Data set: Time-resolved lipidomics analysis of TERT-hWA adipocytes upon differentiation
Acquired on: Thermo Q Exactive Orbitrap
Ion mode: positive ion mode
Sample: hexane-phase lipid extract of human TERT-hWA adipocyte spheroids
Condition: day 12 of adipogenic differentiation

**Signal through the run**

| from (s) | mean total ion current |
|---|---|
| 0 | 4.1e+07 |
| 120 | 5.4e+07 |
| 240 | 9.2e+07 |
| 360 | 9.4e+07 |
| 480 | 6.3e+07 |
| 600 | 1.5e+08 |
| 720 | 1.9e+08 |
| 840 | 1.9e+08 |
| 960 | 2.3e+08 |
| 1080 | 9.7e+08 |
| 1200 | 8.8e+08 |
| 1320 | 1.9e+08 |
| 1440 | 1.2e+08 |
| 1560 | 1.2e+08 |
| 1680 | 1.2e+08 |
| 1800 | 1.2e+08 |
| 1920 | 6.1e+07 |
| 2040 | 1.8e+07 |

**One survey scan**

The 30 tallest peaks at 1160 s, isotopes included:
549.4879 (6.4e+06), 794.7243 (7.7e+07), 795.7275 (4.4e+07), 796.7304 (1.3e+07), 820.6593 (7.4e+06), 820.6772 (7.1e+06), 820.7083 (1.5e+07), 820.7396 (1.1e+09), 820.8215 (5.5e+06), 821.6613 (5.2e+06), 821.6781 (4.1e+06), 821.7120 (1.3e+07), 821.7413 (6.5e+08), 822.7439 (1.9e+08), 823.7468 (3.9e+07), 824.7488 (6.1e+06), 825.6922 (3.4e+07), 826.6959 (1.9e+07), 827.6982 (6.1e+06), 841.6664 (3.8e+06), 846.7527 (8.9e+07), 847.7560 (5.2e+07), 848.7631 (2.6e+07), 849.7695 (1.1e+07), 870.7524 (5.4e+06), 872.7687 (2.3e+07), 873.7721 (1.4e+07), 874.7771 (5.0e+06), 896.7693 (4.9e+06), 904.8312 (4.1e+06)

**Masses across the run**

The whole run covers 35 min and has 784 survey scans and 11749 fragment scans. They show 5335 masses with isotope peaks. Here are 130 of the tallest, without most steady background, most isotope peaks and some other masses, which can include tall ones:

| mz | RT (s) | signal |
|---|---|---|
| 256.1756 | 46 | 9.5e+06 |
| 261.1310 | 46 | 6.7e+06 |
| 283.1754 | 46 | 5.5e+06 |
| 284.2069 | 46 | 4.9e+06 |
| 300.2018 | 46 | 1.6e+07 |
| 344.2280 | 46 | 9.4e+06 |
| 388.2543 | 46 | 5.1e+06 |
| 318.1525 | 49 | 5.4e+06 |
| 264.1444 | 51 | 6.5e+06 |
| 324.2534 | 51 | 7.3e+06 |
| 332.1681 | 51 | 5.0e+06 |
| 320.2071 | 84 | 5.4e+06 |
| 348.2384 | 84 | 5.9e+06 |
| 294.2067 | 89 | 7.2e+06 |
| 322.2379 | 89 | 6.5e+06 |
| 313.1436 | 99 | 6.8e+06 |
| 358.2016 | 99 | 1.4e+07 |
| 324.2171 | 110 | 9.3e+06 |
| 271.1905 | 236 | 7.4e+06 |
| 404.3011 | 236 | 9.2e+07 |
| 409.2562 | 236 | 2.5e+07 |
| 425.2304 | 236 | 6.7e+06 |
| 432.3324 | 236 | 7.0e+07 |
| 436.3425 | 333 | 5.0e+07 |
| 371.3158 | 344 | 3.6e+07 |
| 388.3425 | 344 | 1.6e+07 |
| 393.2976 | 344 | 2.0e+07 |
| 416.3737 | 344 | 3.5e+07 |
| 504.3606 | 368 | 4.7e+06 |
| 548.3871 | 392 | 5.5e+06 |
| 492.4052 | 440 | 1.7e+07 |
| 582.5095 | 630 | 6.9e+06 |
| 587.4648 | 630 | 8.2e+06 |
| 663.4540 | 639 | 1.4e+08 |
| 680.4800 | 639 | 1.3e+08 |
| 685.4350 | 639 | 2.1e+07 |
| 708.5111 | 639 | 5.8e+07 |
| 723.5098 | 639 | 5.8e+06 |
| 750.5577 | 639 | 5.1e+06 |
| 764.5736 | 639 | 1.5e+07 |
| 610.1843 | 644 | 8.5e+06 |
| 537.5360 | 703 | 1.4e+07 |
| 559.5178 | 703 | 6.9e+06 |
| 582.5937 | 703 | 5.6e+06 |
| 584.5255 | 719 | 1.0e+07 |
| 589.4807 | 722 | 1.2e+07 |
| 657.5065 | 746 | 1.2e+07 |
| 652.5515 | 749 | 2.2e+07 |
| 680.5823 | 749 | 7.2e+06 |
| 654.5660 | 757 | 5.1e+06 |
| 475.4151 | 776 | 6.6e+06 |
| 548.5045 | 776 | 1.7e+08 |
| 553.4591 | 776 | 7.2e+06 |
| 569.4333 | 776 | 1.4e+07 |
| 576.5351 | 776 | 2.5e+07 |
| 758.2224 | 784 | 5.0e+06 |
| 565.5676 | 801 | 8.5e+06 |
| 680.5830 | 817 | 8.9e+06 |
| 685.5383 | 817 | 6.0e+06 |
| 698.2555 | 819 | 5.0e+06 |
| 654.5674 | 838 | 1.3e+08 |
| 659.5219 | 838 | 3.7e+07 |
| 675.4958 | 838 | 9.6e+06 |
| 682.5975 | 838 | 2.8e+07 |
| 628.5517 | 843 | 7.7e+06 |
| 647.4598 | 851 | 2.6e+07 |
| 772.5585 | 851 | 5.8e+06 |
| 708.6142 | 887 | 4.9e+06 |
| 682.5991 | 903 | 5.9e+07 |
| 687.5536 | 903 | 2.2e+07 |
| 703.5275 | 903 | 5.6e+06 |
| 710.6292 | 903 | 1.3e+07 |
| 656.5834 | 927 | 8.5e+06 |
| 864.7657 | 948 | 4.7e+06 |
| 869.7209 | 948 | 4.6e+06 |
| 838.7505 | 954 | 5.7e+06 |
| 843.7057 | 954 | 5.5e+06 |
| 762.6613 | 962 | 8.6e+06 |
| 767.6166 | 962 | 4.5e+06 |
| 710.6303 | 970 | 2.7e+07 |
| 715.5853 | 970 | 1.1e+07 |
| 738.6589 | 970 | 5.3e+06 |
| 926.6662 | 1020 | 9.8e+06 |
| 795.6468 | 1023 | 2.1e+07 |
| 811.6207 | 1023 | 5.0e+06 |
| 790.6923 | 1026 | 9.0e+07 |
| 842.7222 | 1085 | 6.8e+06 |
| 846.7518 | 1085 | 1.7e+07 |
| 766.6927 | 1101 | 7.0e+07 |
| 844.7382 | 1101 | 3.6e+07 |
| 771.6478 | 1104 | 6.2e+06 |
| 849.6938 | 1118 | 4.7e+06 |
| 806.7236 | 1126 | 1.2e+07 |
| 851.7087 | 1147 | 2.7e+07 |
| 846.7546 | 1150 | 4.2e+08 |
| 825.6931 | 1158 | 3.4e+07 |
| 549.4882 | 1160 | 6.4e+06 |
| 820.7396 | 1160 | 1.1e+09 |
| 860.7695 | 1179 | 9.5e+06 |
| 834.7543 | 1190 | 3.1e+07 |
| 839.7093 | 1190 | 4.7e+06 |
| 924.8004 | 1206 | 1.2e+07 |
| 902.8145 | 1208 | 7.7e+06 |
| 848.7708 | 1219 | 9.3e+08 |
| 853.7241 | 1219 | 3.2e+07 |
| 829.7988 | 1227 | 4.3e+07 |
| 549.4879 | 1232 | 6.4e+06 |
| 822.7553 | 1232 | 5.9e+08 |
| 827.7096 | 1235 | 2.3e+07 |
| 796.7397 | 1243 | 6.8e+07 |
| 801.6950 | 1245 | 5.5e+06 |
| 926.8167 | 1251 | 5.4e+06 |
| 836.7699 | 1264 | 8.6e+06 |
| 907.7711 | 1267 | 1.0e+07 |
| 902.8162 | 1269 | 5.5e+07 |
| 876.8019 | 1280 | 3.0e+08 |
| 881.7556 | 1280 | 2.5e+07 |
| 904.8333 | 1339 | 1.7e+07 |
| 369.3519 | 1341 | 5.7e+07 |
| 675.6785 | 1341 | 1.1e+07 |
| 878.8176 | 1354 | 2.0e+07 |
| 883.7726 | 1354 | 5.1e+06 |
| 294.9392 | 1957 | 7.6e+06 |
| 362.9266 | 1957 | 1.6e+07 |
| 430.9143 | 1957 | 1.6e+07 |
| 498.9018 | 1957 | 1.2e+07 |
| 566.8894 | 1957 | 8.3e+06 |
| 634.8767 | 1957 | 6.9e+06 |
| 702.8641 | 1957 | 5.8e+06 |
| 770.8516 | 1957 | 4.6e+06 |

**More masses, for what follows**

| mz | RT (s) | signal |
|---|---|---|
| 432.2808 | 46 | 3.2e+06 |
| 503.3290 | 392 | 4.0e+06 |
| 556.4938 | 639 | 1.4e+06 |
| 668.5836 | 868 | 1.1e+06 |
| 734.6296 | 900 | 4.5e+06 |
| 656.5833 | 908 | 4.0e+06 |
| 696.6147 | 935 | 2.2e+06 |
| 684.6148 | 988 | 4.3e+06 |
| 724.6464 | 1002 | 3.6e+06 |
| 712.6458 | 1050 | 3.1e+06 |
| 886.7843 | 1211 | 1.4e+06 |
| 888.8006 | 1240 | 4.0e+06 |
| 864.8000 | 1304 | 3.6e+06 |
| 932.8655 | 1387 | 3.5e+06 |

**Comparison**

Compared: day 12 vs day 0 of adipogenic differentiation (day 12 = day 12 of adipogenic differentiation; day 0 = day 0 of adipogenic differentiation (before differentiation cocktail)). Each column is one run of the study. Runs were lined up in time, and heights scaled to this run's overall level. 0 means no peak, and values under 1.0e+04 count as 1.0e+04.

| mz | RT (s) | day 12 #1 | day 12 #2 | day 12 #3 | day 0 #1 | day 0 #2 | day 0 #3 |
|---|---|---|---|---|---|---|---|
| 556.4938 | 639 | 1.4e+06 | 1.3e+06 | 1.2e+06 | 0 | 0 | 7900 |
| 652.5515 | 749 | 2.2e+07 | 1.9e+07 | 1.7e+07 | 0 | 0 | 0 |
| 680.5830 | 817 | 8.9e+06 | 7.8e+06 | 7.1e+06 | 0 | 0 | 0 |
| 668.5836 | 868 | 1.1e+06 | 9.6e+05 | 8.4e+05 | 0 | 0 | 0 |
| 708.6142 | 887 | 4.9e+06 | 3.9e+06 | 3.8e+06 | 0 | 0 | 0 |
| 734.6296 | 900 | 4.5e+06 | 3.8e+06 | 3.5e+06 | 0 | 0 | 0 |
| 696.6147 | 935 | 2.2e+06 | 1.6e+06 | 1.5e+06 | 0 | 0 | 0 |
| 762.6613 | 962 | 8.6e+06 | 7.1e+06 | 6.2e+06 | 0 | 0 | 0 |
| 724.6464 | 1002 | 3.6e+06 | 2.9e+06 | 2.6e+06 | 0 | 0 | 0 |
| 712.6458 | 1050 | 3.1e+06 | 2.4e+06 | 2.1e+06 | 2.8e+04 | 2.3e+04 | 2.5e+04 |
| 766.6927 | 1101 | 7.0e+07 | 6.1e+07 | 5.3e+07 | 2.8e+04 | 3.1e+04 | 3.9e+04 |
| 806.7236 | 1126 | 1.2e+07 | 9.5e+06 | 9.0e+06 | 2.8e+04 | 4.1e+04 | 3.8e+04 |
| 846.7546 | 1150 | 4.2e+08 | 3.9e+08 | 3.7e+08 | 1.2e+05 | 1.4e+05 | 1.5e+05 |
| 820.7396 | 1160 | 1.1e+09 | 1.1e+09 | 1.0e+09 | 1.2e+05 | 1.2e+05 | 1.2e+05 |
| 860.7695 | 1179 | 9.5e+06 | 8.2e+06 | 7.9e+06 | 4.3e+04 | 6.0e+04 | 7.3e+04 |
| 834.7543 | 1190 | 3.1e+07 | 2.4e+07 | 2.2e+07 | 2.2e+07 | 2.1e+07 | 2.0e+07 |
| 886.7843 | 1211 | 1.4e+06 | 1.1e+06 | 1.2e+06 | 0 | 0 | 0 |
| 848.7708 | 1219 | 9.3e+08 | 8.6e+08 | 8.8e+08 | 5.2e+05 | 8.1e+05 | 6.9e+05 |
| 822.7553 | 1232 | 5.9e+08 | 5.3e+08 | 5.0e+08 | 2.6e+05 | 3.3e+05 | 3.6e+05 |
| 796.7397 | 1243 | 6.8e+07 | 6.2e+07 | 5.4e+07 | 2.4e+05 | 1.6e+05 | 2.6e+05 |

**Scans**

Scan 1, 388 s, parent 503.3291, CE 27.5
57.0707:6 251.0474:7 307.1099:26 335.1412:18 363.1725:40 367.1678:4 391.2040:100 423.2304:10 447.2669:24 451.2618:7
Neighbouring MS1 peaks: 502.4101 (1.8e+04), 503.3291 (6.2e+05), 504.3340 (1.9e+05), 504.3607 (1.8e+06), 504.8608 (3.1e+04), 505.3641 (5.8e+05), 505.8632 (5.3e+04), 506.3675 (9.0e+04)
Tentatively bis(2,4-ditert-butylphenyl) ethyl phosphate, CCOP(=O)(Oc1ccc(C(C)(C)C)cc1C(C)(C)C)Oc1ccc(C(C)(C)C)cc1C(C)(C)C (C30H47O4P, [M+H]+). (p = 0.66).
Fragment ions:
- 57.0707 = C4H9+
- 251.0474 = C12H12O4P+
- 307.1099 = C16H20O4P+ (C14H28 lost)
- 335.1412 = C18H24O4P+ (C12H24 lost)
- 363.1725 = C20H28O4P+ (C10H20 lost)
- 391.2040 = C22H32O4P+ (C8H16 lost)
- 447.2669 = C26H40O4P+ (C4H8 lost)
Ranked candidates for C30H47O4P [M+H]+:
- bis(2,4-ditert-butylphenyl) ethyl phosphate, CCOP(=O)(Oc1ccc(C(C)(C)C)cc1C(C)(C)C)Oc1ccc(C(C)(C)C)cc1C(C)(C)C, p=0.66
- other, p=0.34

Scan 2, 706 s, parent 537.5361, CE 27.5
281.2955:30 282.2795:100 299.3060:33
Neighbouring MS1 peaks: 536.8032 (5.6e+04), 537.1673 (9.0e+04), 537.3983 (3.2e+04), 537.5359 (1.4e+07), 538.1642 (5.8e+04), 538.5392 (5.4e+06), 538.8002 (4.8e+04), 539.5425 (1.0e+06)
[M+H]+ of C34H68N2O2; probably N-[2-(hexadecanoylamino)ethyl]hexadecanamide, CCCCCCCCCCCCCCCC(=O)NCCNC(=O)CCCCCCCCCCCCCCC or a near isomer. (p = 0.73).
Fragment ions:
- 281.2955 = C18H37N2+
- 282.2795 = C18H36NO+
- 299.3060 = C18H39N2O+

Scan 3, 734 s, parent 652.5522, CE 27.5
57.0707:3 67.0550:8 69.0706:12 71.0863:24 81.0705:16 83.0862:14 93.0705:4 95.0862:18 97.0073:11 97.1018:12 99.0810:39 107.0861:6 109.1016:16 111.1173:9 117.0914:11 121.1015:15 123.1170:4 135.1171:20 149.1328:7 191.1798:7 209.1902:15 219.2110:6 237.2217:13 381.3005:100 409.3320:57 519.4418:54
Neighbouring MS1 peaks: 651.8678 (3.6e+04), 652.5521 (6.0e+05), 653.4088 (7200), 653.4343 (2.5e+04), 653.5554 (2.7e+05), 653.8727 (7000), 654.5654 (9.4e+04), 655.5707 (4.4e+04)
Level 3: TG 36:2 | C39H70O6 | [M+NH4]+.
Fragment ions:
- 67.0550 = C5H7+
- 69.0706 = C5H9+
- 71.0863 = C5H11+
- 81.0705 = C6H9+
- 83.0862 = C6H11+
- 95.0862 = C7H11+
- 97.1018 = C7H13+
- 99.0810 = C6H11O+
- 107.0861 = C8H11+
- 109.1016 = C8H13+
- 111.1173 = C8H15+
- 117.0914 = C6H13O2+
- 121.1015 = C9H13+
- 135.1171 = C10H15+
- 149.1328 = C11H17+
- 191.1798 = C14H23+
- 209.1902 = C14H25O+
- 219.2110 = C16H27+
- 237.2217 = C16H29O+
- 381.3005 = C23H41O4+
- 409.3320 = C25H45O4+
- 519.4418 = C33H59O4+ (C6H15NO2 lost)

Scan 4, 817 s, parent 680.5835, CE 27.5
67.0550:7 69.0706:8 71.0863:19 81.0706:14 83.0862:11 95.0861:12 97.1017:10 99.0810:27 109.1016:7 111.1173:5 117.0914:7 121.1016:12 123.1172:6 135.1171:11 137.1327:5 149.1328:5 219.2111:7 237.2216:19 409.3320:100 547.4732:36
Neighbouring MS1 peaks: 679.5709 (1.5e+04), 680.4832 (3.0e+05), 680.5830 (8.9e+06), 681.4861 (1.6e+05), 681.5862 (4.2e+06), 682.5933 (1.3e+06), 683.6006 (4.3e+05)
triacylglycerol; TG 38:2; C41H74O6; [M+NH4]+.
Fragment ions:
- 67.0550 = C5H7+
- 69.0706 = C5H9+
- 71.0863 = C5H11+
- 81.0706 = C6H9+
- 83.0862 = C6H11+
- 95.0861 = C7H11+
- 97.1017 = C7H13+
- 99.0810 = C6H11O+
- 109.1016 = C8H13+
- 111.1173 = C8H15+
- 117.0914 = C6H13O2+
- 121.1016 = C9H13+
- 123.1172 = C9H15+
- 135.1171 = C10H15+
- 137.1327 = C10H17+
- 149.1328 = C11H17+
- 219.2111 = C16H27+
- 237.2216 = C16H29O+
- 409.3320 = C25H45O4+
- 547.4732 = C35H63O4+ (C6H15NO2 lost)

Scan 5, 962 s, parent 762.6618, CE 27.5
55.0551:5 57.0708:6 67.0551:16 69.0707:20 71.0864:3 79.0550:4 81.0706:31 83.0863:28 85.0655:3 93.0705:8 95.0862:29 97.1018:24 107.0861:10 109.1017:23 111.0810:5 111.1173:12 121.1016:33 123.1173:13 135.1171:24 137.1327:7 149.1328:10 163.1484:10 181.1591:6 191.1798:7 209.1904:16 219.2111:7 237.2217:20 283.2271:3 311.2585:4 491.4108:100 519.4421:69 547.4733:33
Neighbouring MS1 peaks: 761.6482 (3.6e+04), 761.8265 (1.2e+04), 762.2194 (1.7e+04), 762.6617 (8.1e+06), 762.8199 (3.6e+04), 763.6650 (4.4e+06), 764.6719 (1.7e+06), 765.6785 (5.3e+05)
[M+NH4]+ of TG 44:3, C47H84O6 (rule-based lipid annotation).
Fragment ions:
- 55.0551 = C4H7+
- 57.0708 = C4H9+
- 67.0551 = C5H7+
- 69.0707 = C5H9+
- 81.0706 = C6H9+
- 83.0863 = C6H11+
- 93.0705 = C7H9+
- 95.0862 = C7H11+
- 97.1018 = C7H13+
- 107.0861 = C8H11+
- 109.1017 = C8H13+
- 111.0810 = C7H11O+
- 111.1173 = C8H15+
- 121.1016 = C9H13+
- 123.1173 = C9H15+
- 135.1171 = C10H15+
- 137.1327 = C10H17+
- 149.1328 = C11H17+
- 163.1484 = C12H19+
- 181.1591 = C12H21O+
- 191.1798 = C14H23+
- 209.1904 = C14H25O+
- 219.2111 = C16H27+
- 237.2217 = C16H29O+
- 311.2585 = C19H35O3+
- 491.4108 = C31H55O4+
- 519.4421 = C33H59O4+
- 547.4733 = C35H63O4+

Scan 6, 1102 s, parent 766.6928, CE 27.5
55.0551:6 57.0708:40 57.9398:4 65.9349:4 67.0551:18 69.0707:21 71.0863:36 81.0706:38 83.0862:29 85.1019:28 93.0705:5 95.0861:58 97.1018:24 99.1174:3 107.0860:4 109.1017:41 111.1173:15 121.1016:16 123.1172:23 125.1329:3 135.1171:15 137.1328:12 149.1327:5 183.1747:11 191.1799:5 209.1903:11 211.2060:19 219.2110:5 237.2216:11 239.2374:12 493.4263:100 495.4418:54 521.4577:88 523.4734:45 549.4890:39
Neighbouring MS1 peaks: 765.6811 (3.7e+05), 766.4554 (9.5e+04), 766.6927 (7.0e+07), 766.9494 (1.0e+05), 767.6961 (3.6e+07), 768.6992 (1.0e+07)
Lipid: TG 44:1 (C47H88O6, [M+NH4]+).
Fragment ions:
- 55.0551 = C4H7+
- 57.0708 = C4H9+
- 67.0551 = C5H7+
- 69.0707 = C5H9+
- 71.0863 = C5H11+
- 81.0706 = C6H9+
- 83.0862 = C6H11+
- 85.1019 = C6H13+
- 93.0705 = C7H9+
- 95.0861 = C7H11+
- 97.1018 = C7H13+
- 107.0860 = C8H11+
- 109.1017 = C8H13+
- 111.1173 = C8H15+
- 121.1016 = C9H13+
- 123.1172 = C9H15+
- 135.1171 = C10H15+
- 137.1328 = C10H17+
- 149.1327 = C11H17+
- 183.1747 = C12H23O+
- 191.1799 = C14H23+
- 209.1903 = C14H25O+
- 211.2060 = C14H27O+
- 219.2110 = C16H27+
- 237.2216 = C16H29O+
- 239.2374 = C16H31O+
- 493.4263 = C31H57O4+
- 495.4418 = C31H59O4+
- 521.4577 = C33H61O4+
- 523.4734 = C33H63O4+
- 549.4890 = C35H65O4+

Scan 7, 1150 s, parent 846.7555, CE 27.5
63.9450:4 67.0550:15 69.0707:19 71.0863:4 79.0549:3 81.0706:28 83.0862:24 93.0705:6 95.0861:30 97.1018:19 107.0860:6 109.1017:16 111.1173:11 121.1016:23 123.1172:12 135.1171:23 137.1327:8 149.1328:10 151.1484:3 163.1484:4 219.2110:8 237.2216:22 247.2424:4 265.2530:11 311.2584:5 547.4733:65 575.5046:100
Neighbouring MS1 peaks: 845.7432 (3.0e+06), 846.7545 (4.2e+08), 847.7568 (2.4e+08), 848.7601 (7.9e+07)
[M+NH4]+ of TG 50:3, C53H96O6 (rule-based lipid annotation).
Fragment ions:
- 67.0550 = C5H7+
- 69.0707 = C5H9+
- 71.0863 = C5H11+
- 81.0706 = C6H9+
- 83.0862 = C6H11+
- 93.0705 = C7H9+
- 95.0861 = C7H11+
- 97.1018 = C7H13+
- 107.0860 = C8H11+
- 109.1017 = C8H13+
- 111.1173 = C8H15+
- 121.1016 = C9H13+
- 123.1172 = C9H15+
- 135.1171 = C10H15+
- 137.1327 = C10H17+
- 149.1328 = C11H17+
- 219.2110 = C16H27+
- 237.2216 = C16H29O+
- 265.2530 = C18H33O+
- 311.2584 = C19H35O3+
- 547.4733 = C35H63O4+
- 575.5046 = C37H67O4+

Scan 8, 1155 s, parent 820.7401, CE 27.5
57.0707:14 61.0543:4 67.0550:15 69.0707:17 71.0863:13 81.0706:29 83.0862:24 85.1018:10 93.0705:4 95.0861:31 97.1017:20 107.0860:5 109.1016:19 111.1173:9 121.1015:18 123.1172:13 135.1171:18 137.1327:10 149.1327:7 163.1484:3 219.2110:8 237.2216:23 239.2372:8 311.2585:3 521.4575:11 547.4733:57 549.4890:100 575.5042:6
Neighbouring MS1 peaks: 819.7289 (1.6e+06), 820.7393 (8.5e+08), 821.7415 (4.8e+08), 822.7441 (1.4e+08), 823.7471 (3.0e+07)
triacylglycerol; TG 48:2; C51H94O6; [M+NH4]+.
Fragment ions:
- 57.0707 = C4H9+
- 67.0550 = C5H7+
- 69.0707 = C5H9+
- 71.0863 = C5H11+
- 81.0706 = C6H9+
- 83.0862 = C6H11+
- 85.1018 = C6H13+
- 93.0705 = C7H9+
- 95.0861 = C7H11+
- 97.1017 = C7H13+
- 107.0860 = C8H11+
- 109.1016 = C8H13+
- 111.1173 = C8H15+
- 121.1015 = C9H13+
- 123.1172 = C9H15+
- 135.1171 = C10H15+
- 137.1327 = C10H17+
- 149.1327 = C11H17+
- 219.2110 = C16H27+
- 237.2216 = C16H29O+
- 239.2372 = C16H31O+
- 521.4575 = C33H61O4+
- 547.4733 = C35H63O4+
- 549.4890 = C35H65O4+
- 575.5042 = C37H67O4+

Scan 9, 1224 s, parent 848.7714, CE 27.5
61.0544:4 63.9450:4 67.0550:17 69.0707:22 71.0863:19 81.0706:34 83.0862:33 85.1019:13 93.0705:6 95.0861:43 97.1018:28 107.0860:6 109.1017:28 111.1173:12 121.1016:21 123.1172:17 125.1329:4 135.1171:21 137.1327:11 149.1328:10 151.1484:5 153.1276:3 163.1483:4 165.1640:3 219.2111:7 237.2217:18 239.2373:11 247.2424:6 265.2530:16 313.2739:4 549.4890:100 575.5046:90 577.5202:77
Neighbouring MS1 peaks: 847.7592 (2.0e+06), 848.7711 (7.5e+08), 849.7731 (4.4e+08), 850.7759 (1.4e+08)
Level 3: TG 50:2 | C53H98O6 | [M+NH4]+.
Fragment ions:
- 67.0550 = C5H7+
- 69.0707 = C5H9+
- 71.0863 = C5H11+
- 81.0706 = C6H9+
- 83.0862 = C6H11+
- 85.1019 = C6H13+
- 93.0705 = C7H9+
- 95.0861 = C7H11+
- 97.1018 = C7H13+
- 107.0860 = C8H11+
- 109.1017 = C8H13+
- 111.1173 = C8H15+
- 121.1016 = C9H13+
- 123.1172 = C9H15+
- 135.1171 = C10H15+
- 137.1327 = C10H17+
- 149.1328 = C11H17+
- 151.1484 = C11H19+
- 163.1483 = C12H19+
- 219.2111 = C16H27+
- 237.2217 = C16H29O+
- 239.2373 = C16H31O+
- 247.2424 = C18H31+
- 265.2530 = C18H33O+
- 549.4890 = C35H65O4+
- 575.5046 = C37H67O4+
- 577.5202 = C37H69O4+

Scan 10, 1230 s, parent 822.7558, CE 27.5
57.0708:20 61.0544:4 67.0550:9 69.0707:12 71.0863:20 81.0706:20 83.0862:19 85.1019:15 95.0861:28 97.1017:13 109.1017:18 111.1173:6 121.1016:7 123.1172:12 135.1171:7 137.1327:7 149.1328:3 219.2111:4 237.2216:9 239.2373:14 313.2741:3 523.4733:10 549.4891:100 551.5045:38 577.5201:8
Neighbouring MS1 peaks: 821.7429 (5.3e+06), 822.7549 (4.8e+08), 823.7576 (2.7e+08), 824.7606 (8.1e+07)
Lipid: TG 48:1 (C51H96O6, [M+NH4]+).
Fragment ions:
- 57.0708 = C4H9+
- 67.0550 = C5H7+
- 69.0707 = C5H9+
- 71.0863 = C5H11+
- 81.0706 = C6H9+
- 83.0862 = C6H11+
- 85.1019 = C6H13+
- 95.0861 = C7H11+
- 97.1017 = C7H13+
- 109.1017 = C8H13+
- 111.1173 = C8H15+
- 121.1016 = C9H13+
- 123.1172 = C9H15+
- 135.1171 = C10H15+
- 137.1327 = C10H17+
- 237.2216 = C16H29O+
- 239.2373 = C16H31O+
- 523.4733 = C33H63O4+
- 549.4891 = C35H65O4+
- 551.5045 = C35H67O4+
- 577.5201 = C37H69O4+

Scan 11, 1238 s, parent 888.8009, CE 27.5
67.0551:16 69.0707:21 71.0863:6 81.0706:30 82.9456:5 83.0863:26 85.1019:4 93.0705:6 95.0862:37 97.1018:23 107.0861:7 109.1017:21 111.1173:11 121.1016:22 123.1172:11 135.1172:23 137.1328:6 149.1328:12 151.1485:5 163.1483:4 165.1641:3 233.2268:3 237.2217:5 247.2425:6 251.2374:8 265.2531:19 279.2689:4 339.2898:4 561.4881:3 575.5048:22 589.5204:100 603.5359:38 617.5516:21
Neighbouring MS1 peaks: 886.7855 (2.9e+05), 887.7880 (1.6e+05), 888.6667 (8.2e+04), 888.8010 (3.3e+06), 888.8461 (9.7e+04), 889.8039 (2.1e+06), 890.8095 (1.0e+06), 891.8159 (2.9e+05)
Level 3: TG 53:3 | C56H102O6 | [M+NH4]+.
Fragment ions:
- 67.0551 = C5H7+
- 69.0707 = C5H9+
- 71.0863 = C5H11+
- 81.0706 = C6H9+
- 83.0863 = C6H11+
- 85.1019 = C6H13+
- 93.0705 = C7H9+
- 95.0862 = C7H11+
- 97.1018 = C7H13+
- 107.0861 = C8H11+
- 109.1017 = C8H13+
- 111.1173 = C8H15+
- 121.1016 = C9H13+
- 123.1172 = C9H15+
- 135.1172 = C10H15+
- 137.1328 = C10H17+
- 149.1328 = C11H17+
- 151.1485 = C11H19+
- 163.1483 = C12H19+
- 237.2217 = C16H29O+
- 247.2425 = C18H31+
- 251.2374 = C17H31O+
- 265.2531 = C18H33O+
- 339.2898 = C21H39O3+
- 575.5048 = C37H67O4+
- 589.5204 = C38H69O4+
- 603.5359 = C39H71O4+
- 617.5516 = C40H73O4+

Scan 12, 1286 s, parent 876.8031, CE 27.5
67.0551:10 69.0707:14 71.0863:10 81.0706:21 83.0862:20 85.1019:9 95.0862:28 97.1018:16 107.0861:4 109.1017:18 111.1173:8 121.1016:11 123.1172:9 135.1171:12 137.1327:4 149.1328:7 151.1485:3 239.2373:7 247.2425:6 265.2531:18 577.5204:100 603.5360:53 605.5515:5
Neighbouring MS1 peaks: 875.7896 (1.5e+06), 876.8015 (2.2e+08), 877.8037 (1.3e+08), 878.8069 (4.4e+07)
[M+NH4]+ of TG 52:2, C55H102O6 (rule-based lipid annotation). Only the total of carbons and double bonds is known.
Fragment ions:
- 67.0551 = C5H7+
- 69.0707 = C5H9+
- 71.0863 = C5H11+
- 81.0706 = C6H9+
- 83.0862 = C6H11+
- 85.1019 = C6H13+
- 95.0862 = C7H11+
- 97.1018 = C7H13+
- 109.1017 = C8H13+
- 111.1173 = C8H15+
- 121.1016 = C9H13+
- 123.1172 = C9H15+
- 135.1171 = C10H15+
- 137.1327 = C10H17+
- 149.1328 = C11H17+
- 239.2373 = C16H31O+
- 247.2425 = C18H31+
- 265.2531 = C18H33O+
- 577.5204 = C37H69O4+
- 603.5360 = C39H71O4+
- 605.5515 = C39H73O4+

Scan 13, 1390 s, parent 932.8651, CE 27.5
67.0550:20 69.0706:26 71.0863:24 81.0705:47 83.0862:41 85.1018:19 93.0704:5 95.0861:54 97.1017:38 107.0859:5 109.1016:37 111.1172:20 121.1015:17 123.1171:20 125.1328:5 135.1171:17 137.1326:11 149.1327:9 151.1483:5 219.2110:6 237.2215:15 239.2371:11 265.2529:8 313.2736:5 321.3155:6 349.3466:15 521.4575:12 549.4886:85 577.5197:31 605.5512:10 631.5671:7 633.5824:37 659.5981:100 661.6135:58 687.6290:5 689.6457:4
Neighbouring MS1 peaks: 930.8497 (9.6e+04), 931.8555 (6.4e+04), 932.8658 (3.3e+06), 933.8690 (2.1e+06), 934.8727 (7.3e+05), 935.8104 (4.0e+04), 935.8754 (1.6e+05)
Level 3: TG 56:2 | C59H110O6 | [M+NH4]+.
Fragment ions:
- 67.0550 = C5H7+
- 69.0706 = C5H9+
- 71.0863 = C5H11+
- 81.0705 = C6H9+
- 83.0862 = C6H11+
- 85.1018 = C6H13+
- 93.0704 = C7H9+
- 95.0861 = C7H11+
- 97.1017 = C7H13+
- 107.0859 = C8H11+
- 109.1016 = C8H13+
- 111.1172 = C8H15+
- 121.1015 = C9H13+
- 123.1171 = C9H15+
- 125.1328 = C9H17+
- 135.1171 = C10H15+
- 137.1326 = C10H17+
- 149.1327 = C11H17+
- 151.1483 = C11H19+
- 219.2110 = C16H27+
- 237.2215 = C16H29O+
- 239.2371 = C16H31O+
- 265.2529 = C18H33O+
- 321.3155 = C22H41O+
- 349.3466 = C24H45O+
- 521.4575 = C33H61O4+
- 549.4886 = C35H65O4+
- 577.5197 = C37H69O4+
- 605.5512 = C39H73O4+
- 631.5671 = C41H75O4+
- 633.5824 = C41H77O4+
- 659.5981 = C43H79O4+
- 661.6135 = C43H81O4+
- 687.6290 = C45H83O4+
- 689.6457 = C45H85O4+

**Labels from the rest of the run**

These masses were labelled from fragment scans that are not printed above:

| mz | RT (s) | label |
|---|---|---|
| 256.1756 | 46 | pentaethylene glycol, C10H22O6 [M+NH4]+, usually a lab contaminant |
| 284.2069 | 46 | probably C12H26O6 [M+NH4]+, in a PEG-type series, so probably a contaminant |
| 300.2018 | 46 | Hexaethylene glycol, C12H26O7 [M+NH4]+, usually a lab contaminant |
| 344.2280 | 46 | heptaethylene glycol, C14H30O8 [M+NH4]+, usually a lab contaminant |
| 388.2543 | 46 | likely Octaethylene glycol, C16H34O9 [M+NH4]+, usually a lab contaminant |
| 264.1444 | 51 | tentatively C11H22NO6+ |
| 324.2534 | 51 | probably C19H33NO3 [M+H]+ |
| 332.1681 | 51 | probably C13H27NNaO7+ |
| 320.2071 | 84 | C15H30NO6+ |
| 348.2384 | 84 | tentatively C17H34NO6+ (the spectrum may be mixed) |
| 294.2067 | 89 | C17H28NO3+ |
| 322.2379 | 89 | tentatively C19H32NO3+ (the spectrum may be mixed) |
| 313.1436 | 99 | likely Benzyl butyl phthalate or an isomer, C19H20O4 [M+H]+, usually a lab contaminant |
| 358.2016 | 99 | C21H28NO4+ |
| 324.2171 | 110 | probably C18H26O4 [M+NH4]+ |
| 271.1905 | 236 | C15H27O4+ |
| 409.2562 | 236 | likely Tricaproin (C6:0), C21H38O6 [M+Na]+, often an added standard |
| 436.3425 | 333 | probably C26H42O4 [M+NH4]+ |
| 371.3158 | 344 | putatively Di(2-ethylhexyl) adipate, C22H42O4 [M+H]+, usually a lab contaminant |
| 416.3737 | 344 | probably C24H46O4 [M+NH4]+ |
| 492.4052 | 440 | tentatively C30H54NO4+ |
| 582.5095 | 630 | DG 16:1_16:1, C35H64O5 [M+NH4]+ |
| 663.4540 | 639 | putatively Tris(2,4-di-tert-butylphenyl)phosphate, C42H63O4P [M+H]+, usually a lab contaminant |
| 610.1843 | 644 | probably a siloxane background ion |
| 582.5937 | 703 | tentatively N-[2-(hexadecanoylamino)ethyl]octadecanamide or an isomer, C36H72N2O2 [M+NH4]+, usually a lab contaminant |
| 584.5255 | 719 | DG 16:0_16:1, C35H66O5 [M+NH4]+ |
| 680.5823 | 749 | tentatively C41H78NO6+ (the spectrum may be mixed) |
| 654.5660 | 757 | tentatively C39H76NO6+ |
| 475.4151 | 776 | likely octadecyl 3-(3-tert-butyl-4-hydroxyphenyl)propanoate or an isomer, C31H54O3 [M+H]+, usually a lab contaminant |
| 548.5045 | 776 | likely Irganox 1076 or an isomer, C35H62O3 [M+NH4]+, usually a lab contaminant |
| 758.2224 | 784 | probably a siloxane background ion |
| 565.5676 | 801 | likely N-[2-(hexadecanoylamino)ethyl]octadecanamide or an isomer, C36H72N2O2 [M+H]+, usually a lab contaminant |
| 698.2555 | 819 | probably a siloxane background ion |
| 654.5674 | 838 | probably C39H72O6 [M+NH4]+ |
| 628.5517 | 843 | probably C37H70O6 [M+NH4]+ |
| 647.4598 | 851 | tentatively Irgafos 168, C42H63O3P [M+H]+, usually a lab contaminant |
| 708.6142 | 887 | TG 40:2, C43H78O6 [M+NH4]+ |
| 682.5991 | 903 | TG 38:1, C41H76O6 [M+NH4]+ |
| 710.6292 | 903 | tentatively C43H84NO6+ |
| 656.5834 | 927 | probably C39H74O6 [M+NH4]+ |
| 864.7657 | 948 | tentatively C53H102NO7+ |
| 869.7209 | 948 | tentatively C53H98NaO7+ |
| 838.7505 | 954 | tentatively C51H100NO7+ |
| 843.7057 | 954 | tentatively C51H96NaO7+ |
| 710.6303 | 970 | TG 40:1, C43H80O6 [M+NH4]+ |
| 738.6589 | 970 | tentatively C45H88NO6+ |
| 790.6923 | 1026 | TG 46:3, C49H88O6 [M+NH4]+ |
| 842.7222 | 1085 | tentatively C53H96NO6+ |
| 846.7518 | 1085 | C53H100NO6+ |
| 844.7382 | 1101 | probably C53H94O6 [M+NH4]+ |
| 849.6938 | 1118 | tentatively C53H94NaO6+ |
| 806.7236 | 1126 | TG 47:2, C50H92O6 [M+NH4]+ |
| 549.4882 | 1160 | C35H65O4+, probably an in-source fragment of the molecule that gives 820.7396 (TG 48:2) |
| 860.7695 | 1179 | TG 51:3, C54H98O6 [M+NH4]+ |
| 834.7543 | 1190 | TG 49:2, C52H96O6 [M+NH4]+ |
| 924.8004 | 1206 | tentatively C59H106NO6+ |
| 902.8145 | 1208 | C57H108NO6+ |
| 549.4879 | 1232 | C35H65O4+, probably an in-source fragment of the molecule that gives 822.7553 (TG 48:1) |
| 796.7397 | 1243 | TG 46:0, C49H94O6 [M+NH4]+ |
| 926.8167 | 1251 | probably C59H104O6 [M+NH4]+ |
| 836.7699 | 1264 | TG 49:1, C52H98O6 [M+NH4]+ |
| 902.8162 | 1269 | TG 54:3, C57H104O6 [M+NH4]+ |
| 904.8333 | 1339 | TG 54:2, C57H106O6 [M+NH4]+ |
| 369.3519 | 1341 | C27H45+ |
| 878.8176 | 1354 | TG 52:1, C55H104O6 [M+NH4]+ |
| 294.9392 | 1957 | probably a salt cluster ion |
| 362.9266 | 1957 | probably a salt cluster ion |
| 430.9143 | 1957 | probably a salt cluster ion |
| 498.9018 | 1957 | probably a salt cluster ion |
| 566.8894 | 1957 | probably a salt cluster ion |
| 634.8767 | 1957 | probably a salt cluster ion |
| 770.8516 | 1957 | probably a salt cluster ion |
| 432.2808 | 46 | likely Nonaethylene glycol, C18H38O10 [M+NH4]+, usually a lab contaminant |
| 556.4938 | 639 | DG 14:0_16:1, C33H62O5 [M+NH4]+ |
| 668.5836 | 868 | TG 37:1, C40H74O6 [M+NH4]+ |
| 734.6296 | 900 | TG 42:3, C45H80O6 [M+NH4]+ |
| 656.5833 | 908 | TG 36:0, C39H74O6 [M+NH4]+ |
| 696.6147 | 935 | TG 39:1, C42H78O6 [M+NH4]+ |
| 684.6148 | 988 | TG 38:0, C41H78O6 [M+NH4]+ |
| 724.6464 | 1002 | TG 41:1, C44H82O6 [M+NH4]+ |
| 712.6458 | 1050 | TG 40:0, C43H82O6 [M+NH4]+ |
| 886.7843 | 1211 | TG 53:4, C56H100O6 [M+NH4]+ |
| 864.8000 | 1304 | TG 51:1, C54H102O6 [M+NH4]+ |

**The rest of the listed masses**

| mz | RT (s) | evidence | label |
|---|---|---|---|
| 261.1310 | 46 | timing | probably [M+Na]+ of the molecule that gives 256.1756 (pentaethylene glycol), usually a lab contaminant |
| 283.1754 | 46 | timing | probably [M+H]+ of the molecule that gives 300.2018 (Hexaethylene glycol), usually a lab contaminant |
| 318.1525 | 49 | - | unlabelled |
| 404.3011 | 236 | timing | probably [M+NH4]+ of the molecule that gives 409.2562 (likely Tricaproin (C6:0)), often an added standard |
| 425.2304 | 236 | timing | probably [M+K]+ of the molecule that gives 409.2562 (likely Tricaproin (C6:0)), often an added standard |
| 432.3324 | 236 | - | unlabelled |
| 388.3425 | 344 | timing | probably [M+NH4]+ of the molecule that gives 371.3158 (putatively Di(2-ethylhexyl) adipate), usually a lab contaminant |
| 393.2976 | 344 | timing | probably [M+Na]+ of the molecule that gives 371.3158 (putatively Di(2-ethylhexyl) adipate), usually a lab contaminant |
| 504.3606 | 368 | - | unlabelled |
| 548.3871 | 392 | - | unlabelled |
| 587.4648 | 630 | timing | probably [M+Na]+ of the molecule that gives 582.5095 (DG 16:1_16:1) |
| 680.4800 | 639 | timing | probably [M+NH4]+ of the molecule that gives 663.4540 (putatively Tris(2,4-di-tert-butylphenyl)phosphate), usually a lab contaminant |
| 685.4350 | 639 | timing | probably [M+Na]+ of the molecule that gives 663.4540 (putatively Tris(2,4-di-tert-butylphenyl)phosphate), usually a lab contaminant |
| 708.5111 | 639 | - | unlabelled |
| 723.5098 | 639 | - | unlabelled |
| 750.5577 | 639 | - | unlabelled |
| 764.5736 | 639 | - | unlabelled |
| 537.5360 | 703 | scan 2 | likely N-[2-(hexadecanoylamino)ethyl]hexadecanamide or an isomer, C34H68N2O2 [M+H]+, usually a lab contaminant |
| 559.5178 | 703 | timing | probably [M+Na]+ of the molecule that gives 537.5360 (likely N-[2-(hexadecanoylamino)ethyl]hexadecanamide or an isomer), usually a lab contaminant |
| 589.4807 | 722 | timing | probably [M+Na]+ of the molecule that gives 584.5255 (DG 16:0_16:1) |
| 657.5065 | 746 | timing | probably [M+Na]+ of the molecule that gives 652.5515 (TG 36:2) |
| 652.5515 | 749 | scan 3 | TG 36:2, C39H70O6 [M+NH4]+ |
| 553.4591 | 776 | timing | probably [M+Na]+ of the molecule that gives 548.5045 (likely Irganox 1076 or an isomer), usually a lab contaminant |
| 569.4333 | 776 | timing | probably [M+K]+ of the molecule that gives 548.5045 (likely Irganox 1076 or an isomer), usually a lab contaminant |
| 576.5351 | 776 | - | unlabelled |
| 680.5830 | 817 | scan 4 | TG 38:2, C41H74O6 [M+NH4]+ |
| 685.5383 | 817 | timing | probably [M+Na]+ of the molecule that gives 680.5830 (TG 38:2) |
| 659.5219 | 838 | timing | probably [M+Na]+ of the molecule that gives 654.5674 (C39H72O6) |
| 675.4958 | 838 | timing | probably [M+K]+ of the molecule that gives 654.5674 (C39H72O6) |
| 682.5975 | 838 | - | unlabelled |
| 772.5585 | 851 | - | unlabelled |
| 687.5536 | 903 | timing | probably [M+Na]+ of the molecule that gives 682.5991 (TG 38:1) |
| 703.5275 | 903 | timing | probably [M+K]+ of the molecule that gives 682.5991 (TG 38:1) |
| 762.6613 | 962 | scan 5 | TG 44:3, C47H84O6 [M+NH4]+ |
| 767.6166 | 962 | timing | probably [M+Na]+ of the molecule that gives 762.6613 (TG 44:3) |
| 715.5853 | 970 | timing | probably [M+Na]+ of the molecule that gives 710.6303 (TG 40:1) |
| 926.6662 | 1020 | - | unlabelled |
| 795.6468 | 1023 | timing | probably [M+Na]+ of the molecule that gives 790.6923 (TG 46:3) |
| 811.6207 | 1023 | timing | probably [M+K]+ of the molecule that gives 790.6923 (TG 46:3) |
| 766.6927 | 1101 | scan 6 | TG 44:1, C47H88O6 [M+NH4]+ |
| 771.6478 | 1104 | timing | probably [M+Na]+ of the molecule that gives 766.6927 (TG 44:1) |
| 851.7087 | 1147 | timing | probably [M+Na]+ of the molecule that gives 846.7546 (TG 50:3) |
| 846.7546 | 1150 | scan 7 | TG 50:3, C53H96O6 [M+NH4]+ |
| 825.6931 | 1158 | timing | probably [M+Na]+ of the molecule that gives 820.7396 (TG 48:2) |
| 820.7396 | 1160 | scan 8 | TG 48:2, C51H94O6 [M+NH4]+ |
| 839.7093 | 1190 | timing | probably [M+Na]+ of the molecule that gives 834.7543 (TG 49:2) |
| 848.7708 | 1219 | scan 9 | TG 50:2, C53H98O6 [M+NH4]+ |
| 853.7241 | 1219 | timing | probably [M+Na]+ of the molecule that gives 848.7708 (TG 50:2) |
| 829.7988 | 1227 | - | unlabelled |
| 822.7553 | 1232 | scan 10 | TG 48:1, C51H96O6 [M+NH4]+ |
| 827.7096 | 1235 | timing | probably [M+Na]+ of the molecule that gives 822.7553 (TG 48:1) |
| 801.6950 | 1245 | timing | probably [M+Na]+ of the molecule that gives 796.7397 (TG 46:0) |
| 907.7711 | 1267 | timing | probably [M+Na]+ of the molecule that gives 902.8162 (TG 54:3) |
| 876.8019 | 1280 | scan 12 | TG 52:2, C55H102O6 [M+NH4]+ |
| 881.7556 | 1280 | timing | probably [M+Na]+ of the molecule that gives 876.8019 (TG 52:2) |
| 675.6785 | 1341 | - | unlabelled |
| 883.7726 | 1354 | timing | probably [M+Na]+ of the molecule that gives 878.8176 (TG 52:1) |
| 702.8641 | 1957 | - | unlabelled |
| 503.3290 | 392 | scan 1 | tentatively bis(2,4-ditert-butylphenyl) ethyl phosphate, C30H47O4P [M+H]+, usually a lab contaminant |
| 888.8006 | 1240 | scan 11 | TG 53:3, C56H102O6 [M+NH4]+ |
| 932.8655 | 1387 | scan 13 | TG 56:2, C59H110O6 [M+NH4]+ |

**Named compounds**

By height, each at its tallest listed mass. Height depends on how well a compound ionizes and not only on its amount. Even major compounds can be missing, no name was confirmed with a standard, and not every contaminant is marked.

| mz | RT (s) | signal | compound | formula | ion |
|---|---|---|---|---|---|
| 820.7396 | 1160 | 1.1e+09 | TG 48:2 | C51H94O6 | [M+NH4]+ |
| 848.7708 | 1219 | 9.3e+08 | TG 50:2 | C53H98O6 | [M+NH4]+ |
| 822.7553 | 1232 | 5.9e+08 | TG 48:1 | C51H96O6 | [M+NH4]+ |
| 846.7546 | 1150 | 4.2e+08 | TG 50:3 | C53H96O6 | [M+NH4]+ |
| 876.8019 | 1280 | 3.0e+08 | TG 52:2 | C55H102O6 | [M+NH4]+ |
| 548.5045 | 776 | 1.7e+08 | likely Irganox 1076 or an isomer, usually a lab contaminant | C35H62O3 | [M+NH4]+ |
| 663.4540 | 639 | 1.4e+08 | putatively Tris(2,4-di-tert-butylphenyl)phosphate, usually a lab contaminant | C42H63O4P | [M+H]+ |
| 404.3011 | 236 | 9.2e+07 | likely Tricaproin (C6:0), often an added standard | C21H38O6 | probably [M+NH4]+ |
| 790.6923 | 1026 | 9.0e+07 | TG 46:3 | C49H88O6 | [M+NH4]+ |
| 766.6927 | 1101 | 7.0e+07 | TG 44:1 | C47H88O6 | [M+NH4]+ |
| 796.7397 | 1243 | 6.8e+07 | TG 46:0 | C49H94O6 | [M+NH4]+ |
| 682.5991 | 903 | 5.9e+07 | TG 38:1 | C41H76O6 | [M+NH4]+ |
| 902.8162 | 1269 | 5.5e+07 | TG 54:3 | C57H104O6 | [M+NH4]+ |
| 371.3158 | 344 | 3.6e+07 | putatively Di(2-ethylhexyl) adipate, usually a lab contaminant | C22H42O4 | [M+H]+ |
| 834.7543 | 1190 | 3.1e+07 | TG 49:2 | C52H96O6 | [M+NH4]+ |
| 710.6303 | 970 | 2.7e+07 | TG 40:1 | C43H80O6 | [M+NH4]+ |
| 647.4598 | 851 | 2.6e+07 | tentatively Irgafos 168, usually a lab contaminant | C42H63O3P | [M+H]+ |
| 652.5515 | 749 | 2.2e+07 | TG 36:2 | C39H70O6 | [M+NH4]+ |
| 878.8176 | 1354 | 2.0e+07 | TG 52:1 | C55H104O6 | [M+NH4]+ |
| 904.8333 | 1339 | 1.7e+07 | TG 54:2 | C57H106O6 | [M+NH4]+ |
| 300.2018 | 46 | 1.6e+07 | Hexaethylene glycol, usually a lab contaminant | C12H26O7 | [M+NH4]+ |
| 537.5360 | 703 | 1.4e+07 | likely N-[2-(hexadecanoylamino)ethyl]hexadecanamide or an isomer, usually a lab contaminant | C34H68N2O2 | [M+H]+ |
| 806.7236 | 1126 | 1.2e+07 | TG 47:2 | C50H92O6 | [M+NH4]+ |
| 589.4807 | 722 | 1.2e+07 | DG 16:0_16:1 | C35H66O5 | probably [M+Na]+ |
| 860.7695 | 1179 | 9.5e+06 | TG 51:3 | C54H98O6 | [M+NH4]+ |
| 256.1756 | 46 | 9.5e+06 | pentaethylene glycol, usually a lab contaminant | C10H22O6 | [M+NH4]+ |
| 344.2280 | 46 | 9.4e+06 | heptaethylene glycol, usually a lab contaminant | C14H30O8 | [M+NH4]+ |
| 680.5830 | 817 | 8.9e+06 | TG 38:2 | C41H74O6 | [M+NH4]+ |
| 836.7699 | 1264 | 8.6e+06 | TG 49:1 | C52H98O6 | [M+NH4]+ |
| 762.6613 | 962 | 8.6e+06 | TG 44:3 | C47H84O6 | [M+NH4]+ |
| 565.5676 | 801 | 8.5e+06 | likely N-[2-(hexadecanoylamino)ethyl]octadecanamide or an isomer, usually a lab contaminant | C36H72N2O2 | [M+H]+ |
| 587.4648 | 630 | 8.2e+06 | DG 16:1_16:1 | C35H64O5 | probably [M+Na]+ |
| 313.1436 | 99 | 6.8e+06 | likely Benzyl butyl phthalate or an isomer, usually a lab contaminant | C19H20O4 | [M+H]+ |
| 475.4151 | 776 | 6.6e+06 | likely octadecyl 3-(3-tert-butyl-4-hydroxyphenyl)propanoate or an isomer, usually a lab contaminant | C31H54O3 | [M+H]+ |
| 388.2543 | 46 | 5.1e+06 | likely Octaethylene glycol, usually a lab contaminant | C16H34O9 | [M+NH4]+ |
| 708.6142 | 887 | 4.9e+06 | TG 40:2 | C43H78O6 | [M+NH4]+ |
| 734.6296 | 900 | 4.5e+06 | TG 42:3 | C45H80O6 | [M+NH4]+ |
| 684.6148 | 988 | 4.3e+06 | TG 38:0 | C41H78O6 | [M+NH4]+ |
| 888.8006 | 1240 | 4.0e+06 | TG 53:3 | C56H102O6 | [M+NH4]+ |
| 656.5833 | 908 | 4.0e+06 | TG 36:0 | C39H74O6 | [M+NH4]+ |
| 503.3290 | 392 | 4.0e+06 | tentatively bis(2,4-ditert-butylphenyl) ethyl phosphate, usually a lab contaminant | C30H47O4P | [M+H]+ |
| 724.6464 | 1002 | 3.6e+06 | TG 41:1 | C44H82O6 | [M+NH4]+ |
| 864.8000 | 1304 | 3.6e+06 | TG 51:1 | C54H102O6 | [M+NH4]+ |
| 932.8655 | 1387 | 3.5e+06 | TG 56:2 | C59H110O6 | [M+NH4]+ |
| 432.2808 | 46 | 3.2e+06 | likely Nonaethylene glycol, usually a lab contaminant | C18H38O10 | [M+NH4]+ |

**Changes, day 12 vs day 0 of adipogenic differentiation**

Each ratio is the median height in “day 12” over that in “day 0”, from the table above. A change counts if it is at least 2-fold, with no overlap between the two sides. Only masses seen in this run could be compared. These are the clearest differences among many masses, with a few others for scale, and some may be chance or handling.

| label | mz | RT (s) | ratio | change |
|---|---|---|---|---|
| TG 48:2, C51H94O6 [M+NH4]+ | 820.7396 | 1160 | 9200 | up in day 12 |
| TG 50:3, C53H96O6 [M+NH4]+ | 846.7546 | 1150 | 2800 | up in day 12 |
| TG 44:1, C47H88O6 [M+NH4]+ | 766.6927 | 1101 | 2000 | up in day 12 |
| TG 36:2, C39H70O6 [M+NH4]+ | 652.5515 | 749 | over 1900 | up in day 12, not detected in day 0 |
| TG 48:1, C51H96O6 [M+NH4]+ | 822.7553 | 1232 | 1600 | up in day 12 |
| TG 50:2, C53H98O6 [M+NH4]+ | 848.7708 | 1219 | 1300 | up in day 12 |
| TG 38:2, C41H74O6 [M+NH4]+ | 680.5830 | 817 | over 780 | up in day 12, not detected in day 0 |
| TG 44:3, C47H84O6 [M+NH4]+ | 762.6613 | 962 | over 710 | up in day 12, not detected in day 0 |
| TG 40:2, C43H78O6 [M+NH4]+ | 708.6142 | 887 | over 390 | up in day 12, not detected in day 0 |
| TG 42:3, C45H80O6 [M+NH4]+ | 734.6296 | 900 | over 380 | up in day 12, not detected in day 0 |
| TG 41:1, C44H82O6 [M+NH4]+ | 724.6464 | 1002 | over 290 | up in day 12, not detected in day 0 |
| TG 46:0, C49H94O6 [M+NH4]+ | 796.7397 | 1243 | 260 | up in day 12 |
| TG 47:2, C50H92O6 [M+NH4]+ | 806.7236 | 1126 | 250 | up in day 12 |
| TG 39:1, C42H78O6 [M+NH4]+ | 696.6147 | 935 | over 160 | up in day 12, not detected in day 0 |
| TG 51:3, C54H98O6 [M+NH4]+ | 860.7695 | 1179 | 140 | up in day 12 |
| DG 14:0_16:1, C33H62O5 [M+NH4]+ | 556.4938 | 639 | over 130 | up in day 12 |
| TG 53:4, C56H100O6 [M+NH4]+ | 886.7843 | 1211 | over 120 | up in day 12, not detected in day 0 |
| TG 40:0, C43H82O6 [M+NH4]+ | 712.6458 | 1050 | 96 | up in day 12 |
| TG 37:1, C40H74O6 [M+NH4]+ | 668.5836 | 868 | over 96 | up in day 12, not detected in day 0 |
| TG 49:2, C52H96O6 [M+NH4]+ | 834.7543 | 1190 | 1.1 | no clear difference |